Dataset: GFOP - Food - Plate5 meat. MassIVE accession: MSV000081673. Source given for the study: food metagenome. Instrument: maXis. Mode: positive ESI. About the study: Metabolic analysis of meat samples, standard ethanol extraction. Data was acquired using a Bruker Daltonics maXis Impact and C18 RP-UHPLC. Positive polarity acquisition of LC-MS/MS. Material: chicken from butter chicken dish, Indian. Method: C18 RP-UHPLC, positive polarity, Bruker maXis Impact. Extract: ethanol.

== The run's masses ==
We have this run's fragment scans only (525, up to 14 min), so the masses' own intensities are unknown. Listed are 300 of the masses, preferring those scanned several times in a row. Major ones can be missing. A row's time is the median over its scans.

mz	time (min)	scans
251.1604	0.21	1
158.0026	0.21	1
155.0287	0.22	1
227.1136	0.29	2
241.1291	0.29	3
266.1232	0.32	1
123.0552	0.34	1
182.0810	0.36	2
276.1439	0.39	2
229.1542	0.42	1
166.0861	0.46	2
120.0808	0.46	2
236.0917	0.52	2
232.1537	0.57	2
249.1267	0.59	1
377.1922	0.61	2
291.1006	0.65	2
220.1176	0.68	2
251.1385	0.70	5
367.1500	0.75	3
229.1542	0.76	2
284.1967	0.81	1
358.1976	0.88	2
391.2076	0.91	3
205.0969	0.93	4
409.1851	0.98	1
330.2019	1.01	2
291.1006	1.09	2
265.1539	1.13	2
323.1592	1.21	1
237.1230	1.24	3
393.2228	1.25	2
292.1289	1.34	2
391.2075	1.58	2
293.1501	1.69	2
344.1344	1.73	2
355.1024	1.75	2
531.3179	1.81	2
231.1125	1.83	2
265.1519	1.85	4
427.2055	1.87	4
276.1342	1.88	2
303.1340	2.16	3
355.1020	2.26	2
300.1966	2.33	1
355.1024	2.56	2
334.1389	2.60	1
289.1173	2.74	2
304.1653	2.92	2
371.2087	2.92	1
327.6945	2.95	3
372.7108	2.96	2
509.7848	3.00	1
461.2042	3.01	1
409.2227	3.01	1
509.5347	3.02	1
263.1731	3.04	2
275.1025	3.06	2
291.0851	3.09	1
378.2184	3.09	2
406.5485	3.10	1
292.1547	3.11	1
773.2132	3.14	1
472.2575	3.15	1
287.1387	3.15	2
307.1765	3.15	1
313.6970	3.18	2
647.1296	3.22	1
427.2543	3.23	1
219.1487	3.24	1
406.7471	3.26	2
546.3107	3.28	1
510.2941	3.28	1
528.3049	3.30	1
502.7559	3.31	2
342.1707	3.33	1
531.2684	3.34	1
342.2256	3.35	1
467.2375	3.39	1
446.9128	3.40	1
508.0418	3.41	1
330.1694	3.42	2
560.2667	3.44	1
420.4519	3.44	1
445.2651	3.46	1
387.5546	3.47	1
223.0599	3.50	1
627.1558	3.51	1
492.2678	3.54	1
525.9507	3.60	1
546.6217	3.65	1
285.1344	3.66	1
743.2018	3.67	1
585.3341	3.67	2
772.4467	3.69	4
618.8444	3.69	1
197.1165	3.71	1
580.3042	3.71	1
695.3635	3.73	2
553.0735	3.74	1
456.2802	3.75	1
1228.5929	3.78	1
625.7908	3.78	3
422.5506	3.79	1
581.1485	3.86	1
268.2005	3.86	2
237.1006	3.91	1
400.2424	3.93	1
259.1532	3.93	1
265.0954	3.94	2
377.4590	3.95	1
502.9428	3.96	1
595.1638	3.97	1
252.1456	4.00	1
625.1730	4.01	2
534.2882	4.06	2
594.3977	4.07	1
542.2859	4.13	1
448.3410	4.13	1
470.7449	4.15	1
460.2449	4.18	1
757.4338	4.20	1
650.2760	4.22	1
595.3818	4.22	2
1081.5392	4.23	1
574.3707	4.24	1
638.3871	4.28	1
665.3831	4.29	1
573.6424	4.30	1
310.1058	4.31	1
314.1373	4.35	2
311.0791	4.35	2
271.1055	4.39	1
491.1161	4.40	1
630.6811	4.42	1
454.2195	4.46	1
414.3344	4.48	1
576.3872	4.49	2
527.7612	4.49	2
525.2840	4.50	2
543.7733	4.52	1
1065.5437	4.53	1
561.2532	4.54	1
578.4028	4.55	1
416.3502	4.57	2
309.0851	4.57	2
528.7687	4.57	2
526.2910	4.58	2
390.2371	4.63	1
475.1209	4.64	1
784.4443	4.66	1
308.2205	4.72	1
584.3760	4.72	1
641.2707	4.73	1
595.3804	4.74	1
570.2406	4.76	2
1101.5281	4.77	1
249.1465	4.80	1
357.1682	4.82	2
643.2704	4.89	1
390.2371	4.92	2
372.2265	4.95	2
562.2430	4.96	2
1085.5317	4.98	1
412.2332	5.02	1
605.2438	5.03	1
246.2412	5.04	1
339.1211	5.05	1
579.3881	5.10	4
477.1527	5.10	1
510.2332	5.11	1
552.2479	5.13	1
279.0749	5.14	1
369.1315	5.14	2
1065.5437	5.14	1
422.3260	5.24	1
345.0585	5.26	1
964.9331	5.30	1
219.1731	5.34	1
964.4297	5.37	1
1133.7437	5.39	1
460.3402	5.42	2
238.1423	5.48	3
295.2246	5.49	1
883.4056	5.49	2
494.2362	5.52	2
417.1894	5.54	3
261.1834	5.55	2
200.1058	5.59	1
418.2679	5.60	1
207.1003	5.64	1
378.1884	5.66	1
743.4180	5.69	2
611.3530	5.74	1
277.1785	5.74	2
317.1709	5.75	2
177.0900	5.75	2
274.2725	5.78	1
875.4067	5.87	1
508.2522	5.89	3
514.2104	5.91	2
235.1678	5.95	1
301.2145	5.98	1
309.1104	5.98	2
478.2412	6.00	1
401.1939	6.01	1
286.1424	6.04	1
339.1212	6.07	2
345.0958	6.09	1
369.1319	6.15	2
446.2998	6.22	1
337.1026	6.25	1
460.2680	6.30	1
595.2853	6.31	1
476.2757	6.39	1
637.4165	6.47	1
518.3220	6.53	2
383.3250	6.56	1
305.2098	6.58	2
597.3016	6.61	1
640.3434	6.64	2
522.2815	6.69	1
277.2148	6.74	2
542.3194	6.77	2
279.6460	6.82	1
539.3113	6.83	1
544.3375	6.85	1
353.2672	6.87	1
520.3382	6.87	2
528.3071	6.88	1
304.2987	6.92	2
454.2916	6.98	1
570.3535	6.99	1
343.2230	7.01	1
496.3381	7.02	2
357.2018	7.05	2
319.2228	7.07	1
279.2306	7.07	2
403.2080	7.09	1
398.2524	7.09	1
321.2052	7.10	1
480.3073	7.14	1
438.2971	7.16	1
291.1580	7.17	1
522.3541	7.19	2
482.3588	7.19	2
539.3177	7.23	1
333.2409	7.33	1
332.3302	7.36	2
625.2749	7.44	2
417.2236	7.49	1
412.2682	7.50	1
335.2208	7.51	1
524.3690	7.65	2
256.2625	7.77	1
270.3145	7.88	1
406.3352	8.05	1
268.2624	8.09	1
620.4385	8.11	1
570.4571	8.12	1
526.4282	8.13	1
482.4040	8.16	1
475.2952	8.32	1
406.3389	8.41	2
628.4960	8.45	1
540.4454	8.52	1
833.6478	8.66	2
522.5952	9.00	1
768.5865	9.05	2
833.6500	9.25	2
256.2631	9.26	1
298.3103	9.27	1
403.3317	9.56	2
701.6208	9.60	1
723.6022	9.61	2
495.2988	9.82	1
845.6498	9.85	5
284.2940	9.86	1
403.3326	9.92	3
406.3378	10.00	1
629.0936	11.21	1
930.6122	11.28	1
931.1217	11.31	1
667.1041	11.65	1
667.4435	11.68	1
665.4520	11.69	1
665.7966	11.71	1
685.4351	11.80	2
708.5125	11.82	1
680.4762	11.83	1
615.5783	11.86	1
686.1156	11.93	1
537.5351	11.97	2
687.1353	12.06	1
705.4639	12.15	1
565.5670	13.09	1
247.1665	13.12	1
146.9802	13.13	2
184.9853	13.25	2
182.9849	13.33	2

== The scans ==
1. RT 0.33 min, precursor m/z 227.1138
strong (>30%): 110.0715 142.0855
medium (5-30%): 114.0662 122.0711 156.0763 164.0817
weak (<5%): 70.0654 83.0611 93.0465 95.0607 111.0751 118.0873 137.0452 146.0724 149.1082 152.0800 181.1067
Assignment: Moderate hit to Carnosine, NCCC(O)=NC(Cc1cnc[nH]1)C(=O)O; C9H14N4O3 as [M+H]+. The formula is firmer than the structure.
Peak formulas, by exact mass: 83.0611 C4H7N2+; 95.0607 C5H7N2+; 110.0715 C5H8N3+; 122.0711 C6H8N3+; 156.0763 C6H10N3O2+; 164.0817 C8H10N3O+; 181.1067 C8H13N4O+

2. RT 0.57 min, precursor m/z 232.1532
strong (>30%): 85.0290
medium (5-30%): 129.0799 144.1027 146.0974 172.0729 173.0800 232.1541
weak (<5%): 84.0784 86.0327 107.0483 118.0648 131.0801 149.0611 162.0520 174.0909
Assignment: Lipid: CAR 4:0 (C11H21NO4, [M+H]+).
Peak formulas, by exact mass: 85.0290 C4H5O2+; 118.0648 C8H8N+; 144.1027 C7H14NO2+; 173.0800 C8H13O4+; 232.1541 C11H22NO4+ (precursor)

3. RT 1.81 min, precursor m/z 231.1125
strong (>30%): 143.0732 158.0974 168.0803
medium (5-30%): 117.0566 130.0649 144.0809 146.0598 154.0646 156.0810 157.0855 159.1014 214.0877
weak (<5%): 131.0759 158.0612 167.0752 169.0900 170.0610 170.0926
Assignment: Neutral formula C13H14N2O2 ([M+H]+); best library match Tetrahydroharman-3-carboxylic acid, SMILES CC1NC(C(=O)O)Cc2c1[nH]c1ccccc21.
Peak formulas, by exact mass: 130.0649 C9H8N+ indolylmethyl (quinolinium); 143.0732 C10H9N+•; 144.0809 C10H10N+; 146.0598 C9H8NO+; 154.0646 C11H8N+; 156.0810 C11H10N+; 168.0803 C12H10N+

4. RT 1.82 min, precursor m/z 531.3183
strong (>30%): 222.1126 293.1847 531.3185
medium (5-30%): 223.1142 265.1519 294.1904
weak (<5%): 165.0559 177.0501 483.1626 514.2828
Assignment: Likely Kukoamine A, O=C(CCc1ccc(O)c(O)c1)NCCCNCCCCNCCCNC(=O)CCc1ccc(O)c(O)c1 (C28H42N4O6, [M+H]+). Likely class: Phenols.
Peak formulas, by exact mass: 222.1126 C12H16NO3+ (piece *CCCNC(=O)CCc1ccc(O)c(O)c1); 293.1847 C16H25N2O3+ (piece *CCCCNCCCNC(=O)CCc1ccc(O)c(O)c1); 531.3185 C28H43N4O6+ (precursor)
Ranked candidates for C28H42N4O6 [M+H]+: Kukoamine A, O=C(CCc1ccc(O)c(O)c1)NCCCNCCCCNCCCNC(=O)CCc1ccc(O)c(O)c1: 0.82; Kukoamine B, NCCCN(CCCCNCCCNC(=O)CCc1ccc(O)c(O)c1)C(=O)CCc1ccc(O)c(O)c1: 0.14; other: 0.04

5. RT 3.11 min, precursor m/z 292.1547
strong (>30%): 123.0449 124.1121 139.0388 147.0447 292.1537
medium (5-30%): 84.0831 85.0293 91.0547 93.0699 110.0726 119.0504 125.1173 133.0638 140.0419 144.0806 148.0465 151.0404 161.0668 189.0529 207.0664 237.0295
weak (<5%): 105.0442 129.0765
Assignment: [M+H]+ of C16H21NO4; a weak lead is COc1cc(C(=O)OC2CC3CCC(C2)N3C)ccc1O or something close to it.
Peak formulas, by exact mass: 85.0293 C4H5O2+; 91.0547 C7H7+; 93.0699 C7H9+; 123.0449 C7H7O2+; 124.1121 C8H14N+; 133.0638 C9H9O+; 139.0388 C7H7O3+; 144.0806 C10H10N+; 147.0447 C9H7O2+; 189.0529 C11H9O3+; 292.1537 C16H22NO4+ (precursor)
Ranked candidates for C16H21NO4 [M+H]+: COc1cc(C(=O)OC2CC3CCC(C2)N3C)ccc1O: 0.33; other: 0.67

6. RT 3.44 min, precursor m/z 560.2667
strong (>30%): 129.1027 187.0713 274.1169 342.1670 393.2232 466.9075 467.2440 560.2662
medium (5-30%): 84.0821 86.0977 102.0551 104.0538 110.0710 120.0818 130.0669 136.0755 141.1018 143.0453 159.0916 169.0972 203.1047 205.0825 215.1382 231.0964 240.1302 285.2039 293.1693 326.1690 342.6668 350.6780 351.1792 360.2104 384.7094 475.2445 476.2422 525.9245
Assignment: [M+H]+ of C27H37N5O8; a weak lead is CC(N)C(=O)N1CCCC1C(=O)NC(Cc1ccccc1)C(=O)N1CCCC1C(=O)NC(CCC(=O)O)C(=O)O or something close to it. This scan alone may not settle the call.
Peak formulas, by exact mass: 102.0551 C4H8NO2+; 110.0710 C5H8N3+; 129.1027 C6H13N2O+; 136.0755 C8H10NO+; 141.1018 C7H13N2O+; 143.0453 C5H7N2O3+; 159.0916 C10H11N2+; 169.0972 C8H13N2O2+; 187.0713 C7H11N2O4+; 205.0825 C7H13N2O5+; 215.1382 C10H19N2O3+; 231.0964 C9H15N2O5+; 240.1302 C6H18N5O5+; 274.1169 C14H16N3O3+; 293.1693 C12H25N2O6+; 326.1690 C15H24N3O5+; 467.2440 C26H33N3O5+•; 475.2445 C25H35N2O7+; 560.2662 C27H38N5O8+ (precursor)

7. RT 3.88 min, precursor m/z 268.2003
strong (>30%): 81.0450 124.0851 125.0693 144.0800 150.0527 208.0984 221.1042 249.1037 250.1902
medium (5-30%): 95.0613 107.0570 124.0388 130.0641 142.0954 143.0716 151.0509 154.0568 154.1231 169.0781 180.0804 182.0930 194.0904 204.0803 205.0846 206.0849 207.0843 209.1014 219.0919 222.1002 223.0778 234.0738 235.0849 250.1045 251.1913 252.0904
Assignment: Likely CCCCCCCC(=O)NC(CO)Cc1cnc[nH]1 (C14H25N3O2, [M+H]+).

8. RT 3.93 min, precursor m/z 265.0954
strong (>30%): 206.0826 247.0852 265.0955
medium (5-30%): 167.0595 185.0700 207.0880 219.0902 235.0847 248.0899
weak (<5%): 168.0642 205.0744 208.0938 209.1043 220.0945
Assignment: Likely Perlolyrine, OCc1ccc(-c2nccc3c2[nH]c2ccccc23)o1 (C16H12N2O2, [M+H]+).
Peak formulas, by exact mass: 167.0595 C11H7N2+ (piece *c1nccc2c1[nH]c1ccccc12); 185.0700 C11H9N2O+; 206.0826 C14H10N2+•; 219.0902 C15H11N2+; 235.0847 C15H11N2O+; 247.0852 C16H11N2O+; 265.0955 C16H13N2O2+ (precursor)
Ranked candidates for C16H12N2O2 [M+H]+: Perlolyrine, OCc1ccc(-c2nccc3c2[nH]c2ccccc23)o1: 0.74; other: 0.26

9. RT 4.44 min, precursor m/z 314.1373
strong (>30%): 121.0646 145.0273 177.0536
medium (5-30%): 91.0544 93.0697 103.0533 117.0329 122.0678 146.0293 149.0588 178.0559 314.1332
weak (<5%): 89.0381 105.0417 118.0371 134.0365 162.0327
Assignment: C18H19NO4, seen as [M+H]+. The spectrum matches feruloyltyramine, COc1cc(C=CC(=O)NCCc2ccc(O)cc2)ccc1O (MSI level 2).
Peak formulas, by exact mass: 89.0381 C7H5+; 91.0544 C7H7+ benzyl/tropylium; 93.0697 C7H9+; 103.0533 C8H7+; 117.0329 C8H5O+; 121.0646 C8H9O+ (piece *CCc1ccc(O)cc1); 145.0273 C9H5O2+; 149.0588 C9H9O2+ (piece *C=Cc1ccc(O)c(OC)c1); 177.0536 C10H9O3+ feruloyl acylium

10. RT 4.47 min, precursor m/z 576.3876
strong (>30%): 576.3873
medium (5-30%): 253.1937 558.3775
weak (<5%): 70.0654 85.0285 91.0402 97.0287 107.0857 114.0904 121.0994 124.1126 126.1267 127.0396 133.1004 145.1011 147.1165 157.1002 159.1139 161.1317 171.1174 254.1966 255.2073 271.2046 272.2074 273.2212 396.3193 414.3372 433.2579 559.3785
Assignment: [M+H]+ of C33H53NO7; a weak lead is 3beta-{O-glucopyranosyloxy}-22alphaN-spirosol-5-ene, CC1CCC2(NC1)OC1CC3C4CC=C5CC(OC6OC(CO)C(O)C(O)C6O)CCC5(C)C4CCC3(C)C1C2C or something close to it.
Peak formulas, by exact mass: 70.0654 C4H8N+; 85.0285 C4H5O2+; 97.0287 C5H5O2+; 107.0857 C8H11+; 114.0904 C6H12NO+; 124.1126 C8H14N+; 126.1267 C8H16N+; 127.0396 C6H7O3+; 133.1004 C10H13+; 145.1011 C11H13+; 147.1165 C11H15+; 157.1002 C12H13+; 161.1317 C12H17+; 171.1174 C13H15+; 253.1937 C19H25+; 271.2046 C19H27O+; 273.2212 C19H29O+; 414.3372 C27H44NO2+; 433.2579 C25H37O6+; 558.3775 C33H52NO6+; 576.3873 C33H54NO7+ (precursor)

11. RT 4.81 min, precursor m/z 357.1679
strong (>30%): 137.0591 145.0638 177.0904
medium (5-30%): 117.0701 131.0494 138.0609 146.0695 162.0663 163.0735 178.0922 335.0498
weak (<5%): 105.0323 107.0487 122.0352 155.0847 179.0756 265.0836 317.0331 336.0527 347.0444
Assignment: Likely Hexahydrocurcumin, COc1cc(CCC(=O)CC(O)CCc2ccc(O)c(OC)c2)ccc1O (C21H26O6, [M+H-H2O]+).
Peak formulas, by exact mass: 117.0701 C9H9+; 131.0494 C9H7O+; 137.0591 C8H9O2+ (piece *Cc1ccc(O)c(OC)c1); 145.0638 C10H9O+; 162.0663 C10H10O2+•; 177.0904 C11H13O2+
Ranked candidates: Hexahydrocurcumin, COc1cc(CCC(=O)CC(O)CCc2ccc(O)c(OC)c2)ccc1O as [M+H-H2O]+: 0.72; Gingerenone A, COc1cc(CCC=CC(=O)CCc2ccc(O)c(OC)c2)ccc1O as [M+H]+: 0.04; other: 0.24

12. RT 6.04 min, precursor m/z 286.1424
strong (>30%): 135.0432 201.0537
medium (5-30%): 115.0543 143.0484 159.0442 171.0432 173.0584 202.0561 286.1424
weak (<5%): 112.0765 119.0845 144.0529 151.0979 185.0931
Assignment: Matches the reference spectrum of Piperine. Formula C17H19NO3, ion [M+H]+, structure O=C(C=CC=Cc1ccc2c(c1)OCO2)N1CCCCC1.
Peak formulas, by exact mass: 112.0765 C6H10NO+ (piece *C(=O)N1CCCCC1); 115.0543 C9H7+; 135.0432 C8H7O2+; 143.0484 C10H7O+; 159.0442 C10H7O2+; 171.0432 C11H7O2+; 173.0584 C11H9O2+ (piece *C=CC=Cc1ccc2c(c1)OCO2); 201.0537 C12H9O3+ (piece *C(=O)C=CC=Cc1ccc2c(c1)OCO2); 286.1424 C17H20NO3+ (precursor)

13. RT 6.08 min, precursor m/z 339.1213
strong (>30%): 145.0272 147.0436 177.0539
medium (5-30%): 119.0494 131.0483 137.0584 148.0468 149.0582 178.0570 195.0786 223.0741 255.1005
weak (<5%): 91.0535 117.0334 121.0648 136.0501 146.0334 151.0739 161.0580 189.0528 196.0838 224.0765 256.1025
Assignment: C20H18O5, seen as [M+H]+. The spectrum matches Demethoxycurcumin, COc1cc(C=CC(=O)CC(=O)C=Cc2ccc(O)cc2)ccc1O (MSI level 2).
Peak formulas, by exact mass: 117.0334 C8H5O+; 119.0494 C8H7O+ (piece *C=Cc1ccc(O)cc1); 121.0648 C8H9O+ (piece *C=Cc1ccc(O)cc1); 131.0483 C9H7O+; 137.0584 C8H9O2+; 145.0272 C9H5O2+; 147.0436 C9H7O2+ coumaroyl acylium; 149.0582 C9H9O2+; 151.0739 C9H11O2+; 161.0580 C10H9O2+ (piece *CC(=O)C=Cc1ccc(O)cc1); 177.0539 C10H9O3+ feruloyl acylium; 189.0528 C11H9O3+; 195.0786 C14H11O+; 223.0741 C15H11O2+; 255.1005 C16H15O3+

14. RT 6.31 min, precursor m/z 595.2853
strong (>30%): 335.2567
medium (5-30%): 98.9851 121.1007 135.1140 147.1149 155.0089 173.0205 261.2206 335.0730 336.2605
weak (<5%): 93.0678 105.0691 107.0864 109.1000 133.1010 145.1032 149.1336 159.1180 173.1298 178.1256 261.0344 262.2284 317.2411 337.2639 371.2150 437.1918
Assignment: Likely the lipid LPI 18:3 (C27H47O12P, [M+H]+).
Peak formulas, by exact mass: 98.9851 H4O4P+; 109.1000 C8H13+; 121.1007 C9H13+; 133.1010 C10H13+; 155.0089 C3H8O5P+; 173.0205 C3H10O6P+; 261.2206 C18H29O+; 335.0730 C9H20O11P+; 335.2567 C21H35O3+; 437.1918 C19H34O9P+

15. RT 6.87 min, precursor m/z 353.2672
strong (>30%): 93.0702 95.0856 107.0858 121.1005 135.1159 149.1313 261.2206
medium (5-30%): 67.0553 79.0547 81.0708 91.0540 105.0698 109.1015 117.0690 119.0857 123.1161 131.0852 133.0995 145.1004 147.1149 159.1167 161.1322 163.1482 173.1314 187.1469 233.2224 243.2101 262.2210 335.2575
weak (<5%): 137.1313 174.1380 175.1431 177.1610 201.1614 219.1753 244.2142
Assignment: Likely the lipid MG 18:3 (C21H36O4, [M+H]+).
Peak formulas, by exact mass: 67.0553 C5H7+; 79.0547 C6H7+; 81.0708 C6H9+; 91.0540 C7H7+; 93.0702 C7H9+; 95.0856 C7H11+; 105.0698 C8H9+; 107.0858 C8H11+; 109.1015 C8H13+; 117.0690 C9H9+; 119.0857 C9H11+; 121.1005 C9H13+; 123.1161 C9H15+; 131.0852 C10H11+; 135.1159 C10H15+; 137.1313 C10H17+; 145.1004 C11H13+; 149.1313 C11H17+; 159.1167 C12H15+; 161.1322 C12H17+; 163.1482 C12H19+; 173.1314 C13H17+; 187.1469 C14H19+; 219.1753 C15H23O+; 243.2101 C18H27+; 261.2206 C18H29O+; 335.2575 C21H35O3+

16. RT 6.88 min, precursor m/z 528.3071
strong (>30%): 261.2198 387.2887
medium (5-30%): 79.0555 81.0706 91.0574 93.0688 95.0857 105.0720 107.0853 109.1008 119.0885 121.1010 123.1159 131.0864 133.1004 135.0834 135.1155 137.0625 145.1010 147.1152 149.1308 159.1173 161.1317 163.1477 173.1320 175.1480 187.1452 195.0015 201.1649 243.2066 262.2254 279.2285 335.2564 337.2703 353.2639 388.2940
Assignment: Level 3: LPE 22:5 | C27H46NO7P | [M+H]+.
Peak formulas, by exact mass: 81.0706 C6H9+; 93.0688 C7H9+; 95.0857 C7H11+; 107.0853 C8H11+; 109.1008 C8H13+; 121.1010 C9H13+; 123.1159 C9H15+; 131.0864 C10H11+; 133.1004 C10H13+; 135.1155 C10H15+; 145.1010 C11H13+; 147.1152 C11H15+; 159.1173 C12H15+; 161.1317 C12H17+; 163.1477 C12H19+; 173.1320 C13H17+; 175.1480 C13H19+; 261.2198 C18H29O+; 335.2564 C21H35O3+; 337.2703 C21H37O3+; 387.2887 C25H39O3+

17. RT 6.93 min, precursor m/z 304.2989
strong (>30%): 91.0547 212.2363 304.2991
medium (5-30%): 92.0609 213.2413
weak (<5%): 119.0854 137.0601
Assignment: Benzododecinium, CCCCCCCCCCCC[N+](C)(C)Cc1ccccc1 or a close isomer (C21H38N, [M]+).
Peak formulas, by exact mass: 91.0547 C7H7+; 212.2363 C14H30N+; 304.2991 C21H38N+ (precursor)

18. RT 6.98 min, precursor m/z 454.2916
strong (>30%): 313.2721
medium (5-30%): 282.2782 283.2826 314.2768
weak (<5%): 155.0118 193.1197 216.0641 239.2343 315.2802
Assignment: LPE 16:0, C21H44NO7P, [M+H]+; lysophosphatidylethanolamine by its class-specific fragments.
Peak formulas, by exact mass: 282.2782 C18H36NO+; 313.2721 C19H37O3+

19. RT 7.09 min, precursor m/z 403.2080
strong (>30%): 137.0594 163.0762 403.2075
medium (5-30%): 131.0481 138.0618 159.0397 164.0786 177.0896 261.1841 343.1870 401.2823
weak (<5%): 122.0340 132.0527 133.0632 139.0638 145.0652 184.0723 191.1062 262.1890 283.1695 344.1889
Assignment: Likely Diacetoxy-6-gingerdiol, CCCCCC(CC(CCc1ccc(O)c(OC)c1)OC(C)=O)OC(C)=O or a close isomer (C21H32O6, [M+Na]+).
Peak formulas, by exact mass: 131.0481 C9H7O+; 137.0594 C8H9O2+; 145.0652 C10H9O+; 163.0762 C10H11O2+; 177.0896 C11H13O2+; 261.1841 C17H25O2+; 343.1870 C19H28NaO4+; 403.2075 C21H32NaO6+ (precursor)

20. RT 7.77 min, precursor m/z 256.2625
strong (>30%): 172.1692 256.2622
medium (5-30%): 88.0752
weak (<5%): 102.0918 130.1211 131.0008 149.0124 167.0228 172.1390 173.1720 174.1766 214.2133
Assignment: [M+H]+ of C16H33NO; best candidate, uncertain: N-hexyldecanamide, CCCCCCCCCC(=O)NCCCCCC.
Peak formulas, by exact mass: 88.0752 C4H10NO+; 102.0918 C5H12NO+; 130.1211 C7H16NO+; 172.1692 C10H22NO+; 256.2622 C16H34NO+ (precursor)
Ranked candidates for C16H33NO [M+H]+: N-hexyldecanamide, CCCCCCCCCC(=O)NCCCCCC: 0.68; other: 0.32

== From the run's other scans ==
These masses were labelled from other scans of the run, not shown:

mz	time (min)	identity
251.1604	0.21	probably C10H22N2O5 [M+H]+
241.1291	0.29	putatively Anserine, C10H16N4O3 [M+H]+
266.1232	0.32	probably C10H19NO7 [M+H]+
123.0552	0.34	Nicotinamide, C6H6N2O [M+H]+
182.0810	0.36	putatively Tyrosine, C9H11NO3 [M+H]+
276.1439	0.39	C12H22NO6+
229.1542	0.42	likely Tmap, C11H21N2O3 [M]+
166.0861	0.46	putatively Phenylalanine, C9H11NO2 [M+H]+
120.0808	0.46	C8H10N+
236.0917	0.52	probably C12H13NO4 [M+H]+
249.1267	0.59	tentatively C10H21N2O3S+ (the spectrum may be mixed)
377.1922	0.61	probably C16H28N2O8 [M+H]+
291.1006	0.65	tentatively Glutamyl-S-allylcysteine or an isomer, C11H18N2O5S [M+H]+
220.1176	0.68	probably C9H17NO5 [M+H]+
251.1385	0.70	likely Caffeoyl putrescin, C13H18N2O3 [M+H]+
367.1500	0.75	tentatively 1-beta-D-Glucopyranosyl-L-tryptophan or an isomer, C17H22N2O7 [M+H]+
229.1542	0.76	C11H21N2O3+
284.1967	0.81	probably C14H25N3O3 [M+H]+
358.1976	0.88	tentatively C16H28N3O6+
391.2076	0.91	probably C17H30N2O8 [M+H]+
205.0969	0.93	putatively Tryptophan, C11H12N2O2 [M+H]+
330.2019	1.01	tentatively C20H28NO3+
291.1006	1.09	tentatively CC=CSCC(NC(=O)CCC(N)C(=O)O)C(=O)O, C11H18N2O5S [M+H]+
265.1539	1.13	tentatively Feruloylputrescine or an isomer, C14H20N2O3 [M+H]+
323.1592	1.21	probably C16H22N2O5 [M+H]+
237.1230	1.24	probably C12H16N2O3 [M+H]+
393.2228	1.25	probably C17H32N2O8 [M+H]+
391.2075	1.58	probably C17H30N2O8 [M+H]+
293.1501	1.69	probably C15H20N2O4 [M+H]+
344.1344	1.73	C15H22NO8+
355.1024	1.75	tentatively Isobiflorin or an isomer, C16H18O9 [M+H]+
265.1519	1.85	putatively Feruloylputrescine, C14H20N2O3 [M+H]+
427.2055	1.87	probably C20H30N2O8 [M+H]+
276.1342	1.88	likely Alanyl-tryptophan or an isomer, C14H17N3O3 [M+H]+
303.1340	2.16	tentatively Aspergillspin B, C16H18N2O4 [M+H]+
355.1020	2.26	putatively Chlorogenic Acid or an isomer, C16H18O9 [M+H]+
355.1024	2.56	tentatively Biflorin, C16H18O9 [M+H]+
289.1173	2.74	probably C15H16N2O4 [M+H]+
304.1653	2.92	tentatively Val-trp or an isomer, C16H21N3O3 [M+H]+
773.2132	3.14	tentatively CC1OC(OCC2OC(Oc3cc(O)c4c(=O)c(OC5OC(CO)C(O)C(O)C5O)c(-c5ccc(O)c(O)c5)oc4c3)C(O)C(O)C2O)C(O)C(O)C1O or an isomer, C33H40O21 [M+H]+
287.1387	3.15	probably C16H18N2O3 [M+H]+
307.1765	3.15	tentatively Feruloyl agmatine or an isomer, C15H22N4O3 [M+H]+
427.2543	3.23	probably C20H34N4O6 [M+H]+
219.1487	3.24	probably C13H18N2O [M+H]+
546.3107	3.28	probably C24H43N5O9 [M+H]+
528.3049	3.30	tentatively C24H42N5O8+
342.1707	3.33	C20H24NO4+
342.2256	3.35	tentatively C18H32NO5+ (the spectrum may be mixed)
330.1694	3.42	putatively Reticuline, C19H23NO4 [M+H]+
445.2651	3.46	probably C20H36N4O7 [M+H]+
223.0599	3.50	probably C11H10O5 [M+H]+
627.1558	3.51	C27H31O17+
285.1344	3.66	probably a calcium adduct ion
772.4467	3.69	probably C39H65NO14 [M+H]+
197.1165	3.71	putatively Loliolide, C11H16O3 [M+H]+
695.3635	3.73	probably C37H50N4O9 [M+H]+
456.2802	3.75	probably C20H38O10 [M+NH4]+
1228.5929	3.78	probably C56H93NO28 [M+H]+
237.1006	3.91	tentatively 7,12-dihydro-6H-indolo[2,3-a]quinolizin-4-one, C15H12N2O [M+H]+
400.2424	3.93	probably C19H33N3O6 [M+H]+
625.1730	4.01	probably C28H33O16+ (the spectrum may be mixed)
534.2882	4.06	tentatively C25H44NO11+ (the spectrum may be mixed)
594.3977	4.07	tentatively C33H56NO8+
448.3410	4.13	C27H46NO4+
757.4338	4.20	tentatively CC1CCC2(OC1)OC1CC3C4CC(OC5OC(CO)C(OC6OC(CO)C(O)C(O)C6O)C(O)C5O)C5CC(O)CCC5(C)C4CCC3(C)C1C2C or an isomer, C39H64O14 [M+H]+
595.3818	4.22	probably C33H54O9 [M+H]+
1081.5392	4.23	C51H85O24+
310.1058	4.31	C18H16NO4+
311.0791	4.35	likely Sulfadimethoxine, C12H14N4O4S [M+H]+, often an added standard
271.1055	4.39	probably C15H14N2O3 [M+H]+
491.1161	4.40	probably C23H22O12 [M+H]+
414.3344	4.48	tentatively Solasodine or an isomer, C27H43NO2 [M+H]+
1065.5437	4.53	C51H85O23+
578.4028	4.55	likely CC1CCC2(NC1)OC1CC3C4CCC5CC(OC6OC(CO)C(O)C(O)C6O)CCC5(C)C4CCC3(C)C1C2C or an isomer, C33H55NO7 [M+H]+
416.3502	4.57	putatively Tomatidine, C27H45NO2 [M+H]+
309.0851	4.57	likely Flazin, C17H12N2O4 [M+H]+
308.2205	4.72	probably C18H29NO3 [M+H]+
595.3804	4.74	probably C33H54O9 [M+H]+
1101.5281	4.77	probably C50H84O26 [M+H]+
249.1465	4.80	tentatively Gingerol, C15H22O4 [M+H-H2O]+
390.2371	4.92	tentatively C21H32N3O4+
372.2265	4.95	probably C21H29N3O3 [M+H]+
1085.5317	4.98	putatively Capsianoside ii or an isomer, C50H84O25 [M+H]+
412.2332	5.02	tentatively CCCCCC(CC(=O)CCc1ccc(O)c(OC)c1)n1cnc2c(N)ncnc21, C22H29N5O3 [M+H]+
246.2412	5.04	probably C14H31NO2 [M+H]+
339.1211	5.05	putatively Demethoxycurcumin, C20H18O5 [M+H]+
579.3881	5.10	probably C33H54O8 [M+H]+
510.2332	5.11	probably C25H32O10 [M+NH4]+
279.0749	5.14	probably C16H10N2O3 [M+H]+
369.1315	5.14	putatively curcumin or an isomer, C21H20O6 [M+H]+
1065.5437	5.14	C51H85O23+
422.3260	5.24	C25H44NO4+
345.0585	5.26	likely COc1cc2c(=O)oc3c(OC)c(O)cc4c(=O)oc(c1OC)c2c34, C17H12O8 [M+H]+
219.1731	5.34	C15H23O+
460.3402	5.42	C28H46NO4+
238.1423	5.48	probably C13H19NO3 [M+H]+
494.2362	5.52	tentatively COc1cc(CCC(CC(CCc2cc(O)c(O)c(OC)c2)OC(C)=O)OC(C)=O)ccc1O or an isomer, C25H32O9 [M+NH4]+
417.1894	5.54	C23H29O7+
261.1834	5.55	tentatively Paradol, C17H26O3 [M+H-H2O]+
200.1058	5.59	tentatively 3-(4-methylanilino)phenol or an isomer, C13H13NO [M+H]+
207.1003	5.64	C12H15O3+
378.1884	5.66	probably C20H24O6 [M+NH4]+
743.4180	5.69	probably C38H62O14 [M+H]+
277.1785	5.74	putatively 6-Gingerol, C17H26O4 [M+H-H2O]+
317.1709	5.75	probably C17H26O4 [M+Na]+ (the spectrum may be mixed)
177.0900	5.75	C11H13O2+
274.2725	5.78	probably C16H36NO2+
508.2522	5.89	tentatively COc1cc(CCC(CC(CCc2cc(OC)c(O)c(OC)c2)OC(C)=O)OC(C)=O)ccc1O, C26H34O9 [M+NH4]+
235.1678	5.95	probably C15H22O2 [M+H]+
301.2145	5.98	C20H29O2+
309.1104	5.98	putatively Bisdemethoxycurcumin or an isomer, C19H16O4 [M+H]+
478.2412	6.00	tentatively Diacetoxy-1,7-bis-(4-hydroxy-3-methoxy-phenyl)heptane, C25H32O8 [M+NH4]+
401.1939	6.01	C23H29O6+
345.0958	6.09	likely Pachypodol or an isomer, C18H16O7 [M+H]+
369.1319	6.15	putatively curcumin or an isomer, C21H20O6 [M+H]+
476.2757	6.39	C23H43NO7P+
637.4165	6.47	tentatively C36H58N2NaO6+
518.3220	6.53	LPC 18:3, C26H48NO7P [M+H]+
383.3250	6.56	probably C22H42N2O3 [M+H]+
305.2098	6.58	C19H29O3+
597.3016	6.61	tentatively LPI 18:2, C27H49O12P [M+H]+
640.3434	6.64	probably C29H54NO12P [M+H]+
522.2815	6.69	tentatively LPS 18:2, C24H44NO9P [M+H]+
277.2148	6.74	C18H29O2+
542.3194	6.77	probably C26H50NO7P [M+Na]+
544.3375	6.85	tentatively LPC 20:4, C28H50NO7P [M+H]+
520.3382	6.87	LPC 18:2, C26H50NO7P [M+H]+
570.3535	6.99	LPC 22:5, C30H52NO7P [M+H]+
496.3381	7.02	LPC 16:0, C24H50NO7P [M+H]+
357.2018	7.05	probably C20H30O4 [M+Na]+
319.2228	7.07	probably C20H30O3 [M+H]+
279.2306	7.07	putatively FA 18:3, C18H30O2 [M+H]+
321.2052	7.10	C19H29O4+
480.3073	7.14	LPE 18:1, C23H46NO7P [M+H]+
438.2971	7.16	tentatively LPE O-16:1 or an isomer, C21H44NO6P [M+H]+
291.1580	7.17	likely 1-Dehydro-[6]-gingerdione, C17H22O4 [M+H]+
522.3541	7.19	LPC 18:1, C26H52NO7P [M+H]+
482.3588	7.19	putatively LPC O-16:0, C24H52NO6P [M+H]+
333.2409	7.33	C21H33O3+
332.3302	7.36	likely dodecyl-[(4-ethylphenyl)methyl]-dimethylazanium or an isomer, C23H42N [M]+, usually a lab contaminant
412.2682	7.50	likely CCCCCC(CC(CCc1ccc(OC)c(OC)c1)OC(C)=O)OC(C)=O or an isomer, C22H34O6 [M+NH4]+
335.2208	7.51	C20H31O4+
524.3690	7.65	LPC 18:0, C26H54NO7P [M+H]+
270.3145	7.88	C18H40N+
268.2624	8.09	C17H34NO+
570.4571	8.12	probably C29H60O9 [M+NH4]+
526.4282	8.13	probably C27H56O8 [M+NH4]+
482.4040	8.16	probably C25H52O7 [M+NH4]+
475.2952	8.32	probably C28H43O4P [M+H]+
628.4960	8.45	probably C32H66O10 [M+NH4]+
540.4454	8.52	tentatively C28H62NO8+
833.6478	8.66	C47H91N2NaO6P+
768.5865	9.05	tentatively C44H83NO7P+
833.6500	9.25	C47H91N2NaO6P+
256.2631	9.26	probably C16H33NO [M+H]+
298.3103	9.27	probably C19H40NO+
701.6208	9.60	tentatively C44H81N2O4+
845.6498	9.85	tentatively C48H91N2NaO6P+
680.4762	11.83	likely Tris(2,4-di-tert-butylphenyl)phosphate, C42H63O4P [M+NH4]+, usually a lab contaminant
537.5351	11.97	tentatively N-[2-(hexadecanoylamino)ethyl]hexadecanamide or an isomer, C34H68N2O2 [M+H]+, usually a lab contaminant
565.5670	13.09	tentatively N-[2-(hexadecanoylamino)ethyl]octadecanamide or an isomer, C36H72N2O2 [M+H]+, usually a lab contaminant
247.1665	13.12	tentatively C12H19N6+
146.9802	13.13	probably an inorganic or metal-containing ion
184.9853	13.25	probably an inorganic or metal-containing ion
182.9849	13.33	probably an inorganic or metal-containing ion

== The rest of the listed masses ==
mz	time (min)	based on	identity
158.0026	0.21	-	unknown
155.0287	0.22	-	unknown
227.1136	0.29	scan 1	tentatively Carnosine or an isomer, C9H14N4O3 [M+H]+
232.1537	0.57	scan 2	CAR 4:0, C11H21NO4 [M+H]+
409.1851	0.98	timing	probably [2M+H]+ of the molecule that gives 205.0969 (putatively Tryptophan)
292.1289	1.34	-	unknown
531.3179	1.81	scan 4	likely Kukoamine A, C28H42N4O6 [M+H]+
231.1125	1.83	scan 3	putatively Tetrahydroharman-3-carboxylic acid, C13H14N2O2 [M+H]+
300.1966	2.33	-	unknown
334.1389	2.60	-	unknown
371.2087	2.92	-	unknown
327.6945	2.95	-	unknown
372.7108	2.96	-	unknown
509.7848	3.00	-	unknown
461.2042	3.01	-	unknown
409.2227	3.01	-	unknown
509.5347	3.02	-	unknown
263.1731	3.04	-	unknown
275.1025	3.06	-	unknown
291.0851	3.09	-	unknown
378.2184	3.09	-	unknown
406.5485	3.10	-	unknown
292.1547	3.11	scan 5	tentatively COc1cc(C(=O)OC2CC3CCC(C2)N3C)ccc1O or an isomer, C16H21NO4 [M+H]+
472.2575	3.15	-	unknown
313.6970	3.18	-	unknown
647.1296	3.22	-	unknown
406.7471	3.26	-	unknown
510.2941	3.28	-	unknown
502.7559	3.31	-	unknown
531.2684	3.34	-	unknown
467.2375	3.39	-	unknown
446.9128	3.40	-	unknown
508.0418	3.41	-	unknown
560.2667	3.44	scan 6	tentatively CC(N)C(=O)N1CCCC1C(=O)NC(Cc1ccccc1)C(=O)N1CCCC1C(=O)NC(CCC(=O)O)C(=O)O or an isomer, C27H37N5O8 [M+H]+
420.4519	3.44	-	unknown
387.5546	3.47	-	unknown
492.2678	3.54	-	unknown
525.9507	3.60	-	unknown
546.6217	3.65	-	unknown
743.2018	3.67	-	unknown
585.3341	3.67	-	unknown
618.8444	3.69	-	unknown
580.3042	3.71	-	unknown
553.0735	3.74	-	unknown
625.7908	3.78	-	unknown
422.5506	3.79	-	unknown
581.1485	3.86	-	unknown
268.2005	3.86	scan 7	likely CCCCCCCC(=O)NC(CO)Cc1cnc[nH]1, C14H25N3O2 [M+H]+
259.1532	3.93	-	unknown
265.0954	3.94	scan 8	likely Perlolyrine, C16H12N2O2 [M+H]+
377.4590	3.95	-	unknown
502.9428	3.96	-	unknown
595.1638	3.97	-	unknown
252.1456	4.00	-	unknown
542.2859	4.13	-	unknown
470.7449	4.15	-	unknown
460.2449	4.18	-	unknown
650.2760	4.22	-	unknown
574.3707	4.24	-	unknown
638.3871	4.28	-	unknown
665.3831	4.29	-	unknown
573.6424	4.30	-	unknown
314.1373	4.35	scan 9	putatively feruloyltyramine, C18H19NO4 [M+H]+
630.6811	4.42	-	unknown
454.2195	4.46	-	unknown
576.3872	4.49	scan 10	tentatively 3beta-{O-glucopyranosyloxy}-22alphaN-spirosol-5-ene or an isomer, C33H53NO7 [M+H]+
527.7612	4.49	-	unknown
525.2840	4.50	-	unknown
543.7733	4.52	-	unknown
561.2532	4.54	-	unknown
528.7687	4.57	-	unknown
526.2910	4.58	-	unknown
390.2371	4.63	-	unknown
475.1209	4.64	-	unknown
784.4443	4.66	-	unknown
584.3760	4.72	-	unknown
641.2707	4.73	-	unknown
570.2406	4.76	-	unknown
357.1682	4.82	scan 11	likely Hexahydrocurcumin, C21H26O6 [M+H-H2O]+
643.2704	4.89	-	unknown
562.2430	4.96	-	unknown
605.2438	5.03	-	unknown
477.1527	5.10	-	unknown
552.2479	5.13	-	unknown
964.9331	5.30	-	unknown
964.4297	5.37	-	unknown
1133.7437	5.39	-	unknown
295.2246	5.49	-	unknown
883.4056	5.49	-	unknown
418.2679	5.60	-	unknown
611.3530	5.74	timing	probably [2M+Na]+ of the molecule that gives 277.1785 (putatively 6-Gingerol)
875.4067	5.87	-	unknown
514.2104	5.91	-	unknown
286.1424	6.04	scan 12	putatively Piperine, C17H19NO3 [M+H]+
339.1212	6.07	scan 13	putatively Demethoxycurcumin, C20H18O5 [M+H]+
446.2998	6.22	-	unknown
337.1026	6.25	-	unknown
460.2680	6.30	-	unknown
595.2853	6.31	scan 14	likely LPI 18:3, C27H47O12P [M+H]+
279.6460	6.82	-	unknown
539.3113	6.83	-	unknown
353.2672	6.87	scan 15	likely MG 18:3, C21H36O4 [M+H]+
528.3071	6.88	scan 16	LPE 22:5, C27H46NO7P [M+H]+
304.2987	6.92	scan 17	Benzododecinium or an isomer, C21H38N [M]+, usually a lab contaminant
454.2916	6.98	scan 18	LPE 16:0, C21H44NO7P [M+H]+
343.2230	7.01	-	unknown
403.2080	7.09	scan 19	likely Diacetoxy-6-gingerdiol or an isomer, C21H32O6 [M+Na]+
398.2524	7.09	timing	probably [M+NH4]+ of the molecule that gives 403.2080 (likely Diacetoxy-6-gingerdiol or an isomer)
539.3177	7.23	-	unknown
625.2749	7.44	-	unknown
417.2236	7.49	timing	probably [M+Na]+ of the molecule that gives 412.2682 (likely CCCCCC(CC(CCc1ccc(OC)c(OC)c1)OC(C)=O)OC(C)=O or an isomer)
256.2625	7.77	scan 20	tentatively N-hexyldecanamide, C16H33NO [M+H]+
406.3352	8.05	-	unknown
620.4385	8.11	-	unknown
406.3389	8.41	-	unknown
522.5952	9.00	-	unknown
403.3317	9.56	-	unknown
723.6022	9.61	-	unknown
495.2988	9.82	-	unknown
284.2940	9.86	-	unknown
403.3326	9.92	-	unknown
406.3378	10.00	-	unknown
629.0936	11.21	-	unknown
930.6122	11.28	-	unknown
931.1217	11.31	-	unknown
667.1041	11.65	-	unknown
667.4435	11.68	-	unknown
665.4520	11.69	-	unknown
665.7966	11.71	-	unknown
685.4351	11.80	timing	probably [M+Na]+ of the molecule that gives 680.4762 (likely Tris(2,4-di-tert-butylphenyl)phosphate), usually a lab contaminant
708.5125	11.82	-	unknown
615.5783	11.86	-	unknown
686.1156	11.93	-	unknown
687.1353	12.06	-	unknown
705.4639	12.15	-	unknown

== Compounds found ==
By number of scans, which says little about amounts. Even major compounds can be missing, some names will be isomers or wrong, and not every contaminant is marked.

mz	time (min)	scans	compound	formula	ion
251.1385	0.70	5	likely Caffeoyl putrescin	C13H18N2O3	[M+H]+
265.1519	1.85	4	putatively Feruloylputrescine	C14H20N2O3	[M+H]+
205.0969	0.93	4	putatively Tryptophan	C11H12N2O2	[M+H]+
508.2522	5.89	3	tentatively COc1cc(CCC(CC(CCc2cc(OC)c(O)c(OC)c2)OC(C)=O)OC(C)=O)ccc1O	C26H34O9	[M+NH4]+
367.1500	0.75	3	tentatively 1-beta-D-Glucopyranosyl-L-tryptophan or an isomer	C17H22N2O7	[M+H]+
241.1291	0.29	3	putatively Anserine	C10H16N4O3	[M+H]+
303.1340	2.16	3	tentatively Aspergillspin B	C16H18N2O4	[M+H]+
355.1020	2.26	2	putatively Chlorogenic Acid or an isomer	C16H18O9	[M+H]+
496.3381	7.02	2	LPC 16:0	C24H50NO7P	[M+H]+
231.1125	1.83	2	putatively Tetrahydroharman-3-carboxylic acid	C13H14N2O2	[M+H]+
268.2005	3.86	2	likely CCCCCCCC(=O)NC(CO)Cc1cnc[nH]1	C14H25N3O2	[M+H]+
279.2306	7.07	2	putatively FA 18:3	C18H30O2	[M+H]+
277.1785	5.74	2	putatively 6-Gingerol	C17H26O4	[M+H-H2O]+
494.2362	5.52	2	tentatively COc1cc(CCC(CC(CCc2cc(O)c(O)c(OC)c2)OC(C)=O)OC(C)=O)ccc1O or an isomer	C25H32O9	[M+NH4]+
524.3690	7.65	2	LPC 18:0	C26H54NO7P	[M+H]+
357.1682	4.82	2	likely Hexahydrocurcumin	C21H26O6	[M+H-H2O]+
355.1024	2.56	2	tentatively Biflorin	C16H18O9	[M+H]+
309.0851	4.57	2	likely Flazin	C17H12N2O4	[M+H]+
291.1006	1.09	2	tentatively CC=CSCC(NC(=O)CCC(N)C(=O)O)C(=O)O	C11H18N2O5S	[M+H]+
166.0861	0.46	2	putatively Phenylalanine	C9H11NO2	[M+H]+
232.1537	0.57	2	CAR 4:0	C11H21NO4	[M+H]+
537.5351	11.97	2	tentatively N-[2-(hexadecanoylamino)ethyl]hexadecanamide or an isomer, usually a lab contaminant	C34H68N2O2	[M+H]+
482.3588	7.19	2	putatively LPC O-16:0	C24H52NO6P	[M+H]+
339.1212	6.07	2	putatively Demethoxycurcumin	C20H18O5	[M+H]+
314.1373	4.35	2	putatively feruloyltyramine	C18H19NO4	[M+H]+
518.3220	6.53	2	LPC 18:3	C26H48NO7P	[M+H]+
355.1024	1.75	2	tentatively Isobiflorin or an isomer	C16H18O9	[M+H]+
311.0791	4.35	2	likely Sulfadimethoxine, often an added standard	C12H14N4O4S	[M+H]+
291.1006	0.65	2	tentatively Glutamyl-S-allylcysteine or an isomer	C11H18N2O5S	[M+H]+
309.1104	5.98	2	putatively Bisdemethoxycurcumin or an isomer	C19H16O4	[M+H]+
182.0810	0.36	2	putatively Tyrosine	C9H11NO3	[M+H]+
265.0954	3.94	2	likely Perlolyrine	C16H12N2O2	[M+H]+
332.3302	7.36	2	likely dodecyl-[(4-ethylphenyl)methyl]-dimethylazanium or an isomer, usually a lab contaminant	C23H42N	[M]+
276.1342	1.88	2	likely Alanyl-tryptophan or an isomer	C14H17N3O3	[M+H]+
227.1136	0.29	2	tentatively Carnosine or an isomer	C9H14N4O3	[M+H]+
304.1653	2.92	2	tentatively Val-trp or an isomer	C16H21N3O3	[M+H]+
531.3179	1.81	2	likely Kukoamine A	C28H42N4O6	[M+H]+
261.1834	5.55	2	tentatively Paradol	C17H26O3	[M+H-H2O]+
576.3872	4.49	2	tentatively 3beta-{O-glucopyranosyloxy}-22alphaN-spirosol-5-ene or an isomer	C33H53NO7	[M+H]+
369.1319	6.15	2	putatively curcumin or an isomer	C21H20O6	[M+H]+
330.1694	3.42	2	putatively Reticuline	C19H23NO4	[M+H]+
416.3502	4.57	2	putatively Tomatidine	C27H45NO2	[M+H]+
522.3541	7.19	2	LPC 18:1	C26H52NO7P	[M+H]+
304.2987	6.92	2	Benzododecinium or an isomer, usually a lab contaminant	C21H38N	[M]+
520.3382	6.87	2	LPC 18:2	C26H50NO7P	[M+H]+
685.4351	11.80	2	likely Tris(2,4-di-tert-butylphenyl)phosphate, usually a lab contaminant	C42H63O4P	probably [M+Na]+
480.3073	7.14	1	LPE 18:1	C23H46NO7P	[M+H]+
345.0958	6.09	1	likely Pachypodol or an isomer	C18H16O7	[M+H]+
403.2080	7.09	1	likely Diacetoxy-6-gingerdiol or an isomer	C21H32O6	[M+Na]+
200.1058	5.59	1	tentatively 3-(4-methylanilino)phenol or an isomer	C13H13NO	[M+H]+
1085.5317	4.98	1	putatively Capsianoside ii or an isomer	C50H84O25	[M+H]+
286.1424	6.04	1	putatively Piperine	C17H19NO3	[M+H]+
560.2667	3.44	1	tentatively CC(N)C(=O)N1CCCC1C(=O)NC(Cc1ccccc1)C(=O)N1CCCC1C(=O)NC(CCC(=O)O)C(=O)O or an isomer	C27H37N5O8	[M+H]+
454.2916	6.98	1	LPE 16:0	C21H44NO7P	[M+H]+
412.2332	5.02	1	tentatively CCCCCC(CC(=O)CCc1ccc(O)c(OC)c1)n1cnc2c(N)ncnc21	C22H29N5O3	[M+H]+
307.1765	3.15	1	tentatively Feruloyl agmatine or an isomer	C15H22N4O3	[M+H]+
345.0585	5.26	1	likely COc1cc2c(=O)oc3c(OC)c(O)cc4c(=O)oc(c1OC)c2c34	C17H12O8	[M+H]+
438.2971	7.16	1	tentatively LPE O-16:1 or an isomer	C21H44NO6P	[M+H]+
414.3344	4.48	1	tentatively Solasodine or an isomer	C27H43NO2	[M+H]+
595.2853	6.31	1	likely LPI 18:3	C27H47O12P	[M+H]+
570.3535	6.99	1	LPC 22:5	C30H52NO7P	[M+H]+
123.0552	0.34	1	Nicotinamide	C6H6N2O	[M+H]+
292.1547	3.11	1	tentatively COc1cc(C(=O)OC2CC3CCC(C2)N3C)ccc1O or an isomer	C16H21NO4	[M+H]+
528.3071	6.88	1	LPE 22:5	C27H46NO7P	[M+H]+
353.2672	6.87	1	likely MG 18:3	C21H36O4	[M+H]+
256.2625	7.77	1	tentatively N-hexyldecanamide	C16H33NO	[M+H]+
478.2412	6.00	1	tentatively Diacetoxy-1,7-bis-(4-hydroxy-3-methoxy-phenyl)heptane	C25H32O8	[M+NH4]+
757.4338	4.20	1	tentatively CC1CCC2(OC1)OC1CC3C4CC(OC5OC(CO)C(OC6OC(CO)C(O)C(O)C6O)C(O)C5O)C5CC(O)CCC5(C)C4CCC3(C)C1C2C or an isomer	C39H64O14	[M+H]+
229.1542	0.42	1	likely Tmap	C11H21N2O3	[M]+
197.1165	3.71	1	putatively Loliolide	C11H16O3	[M+H]+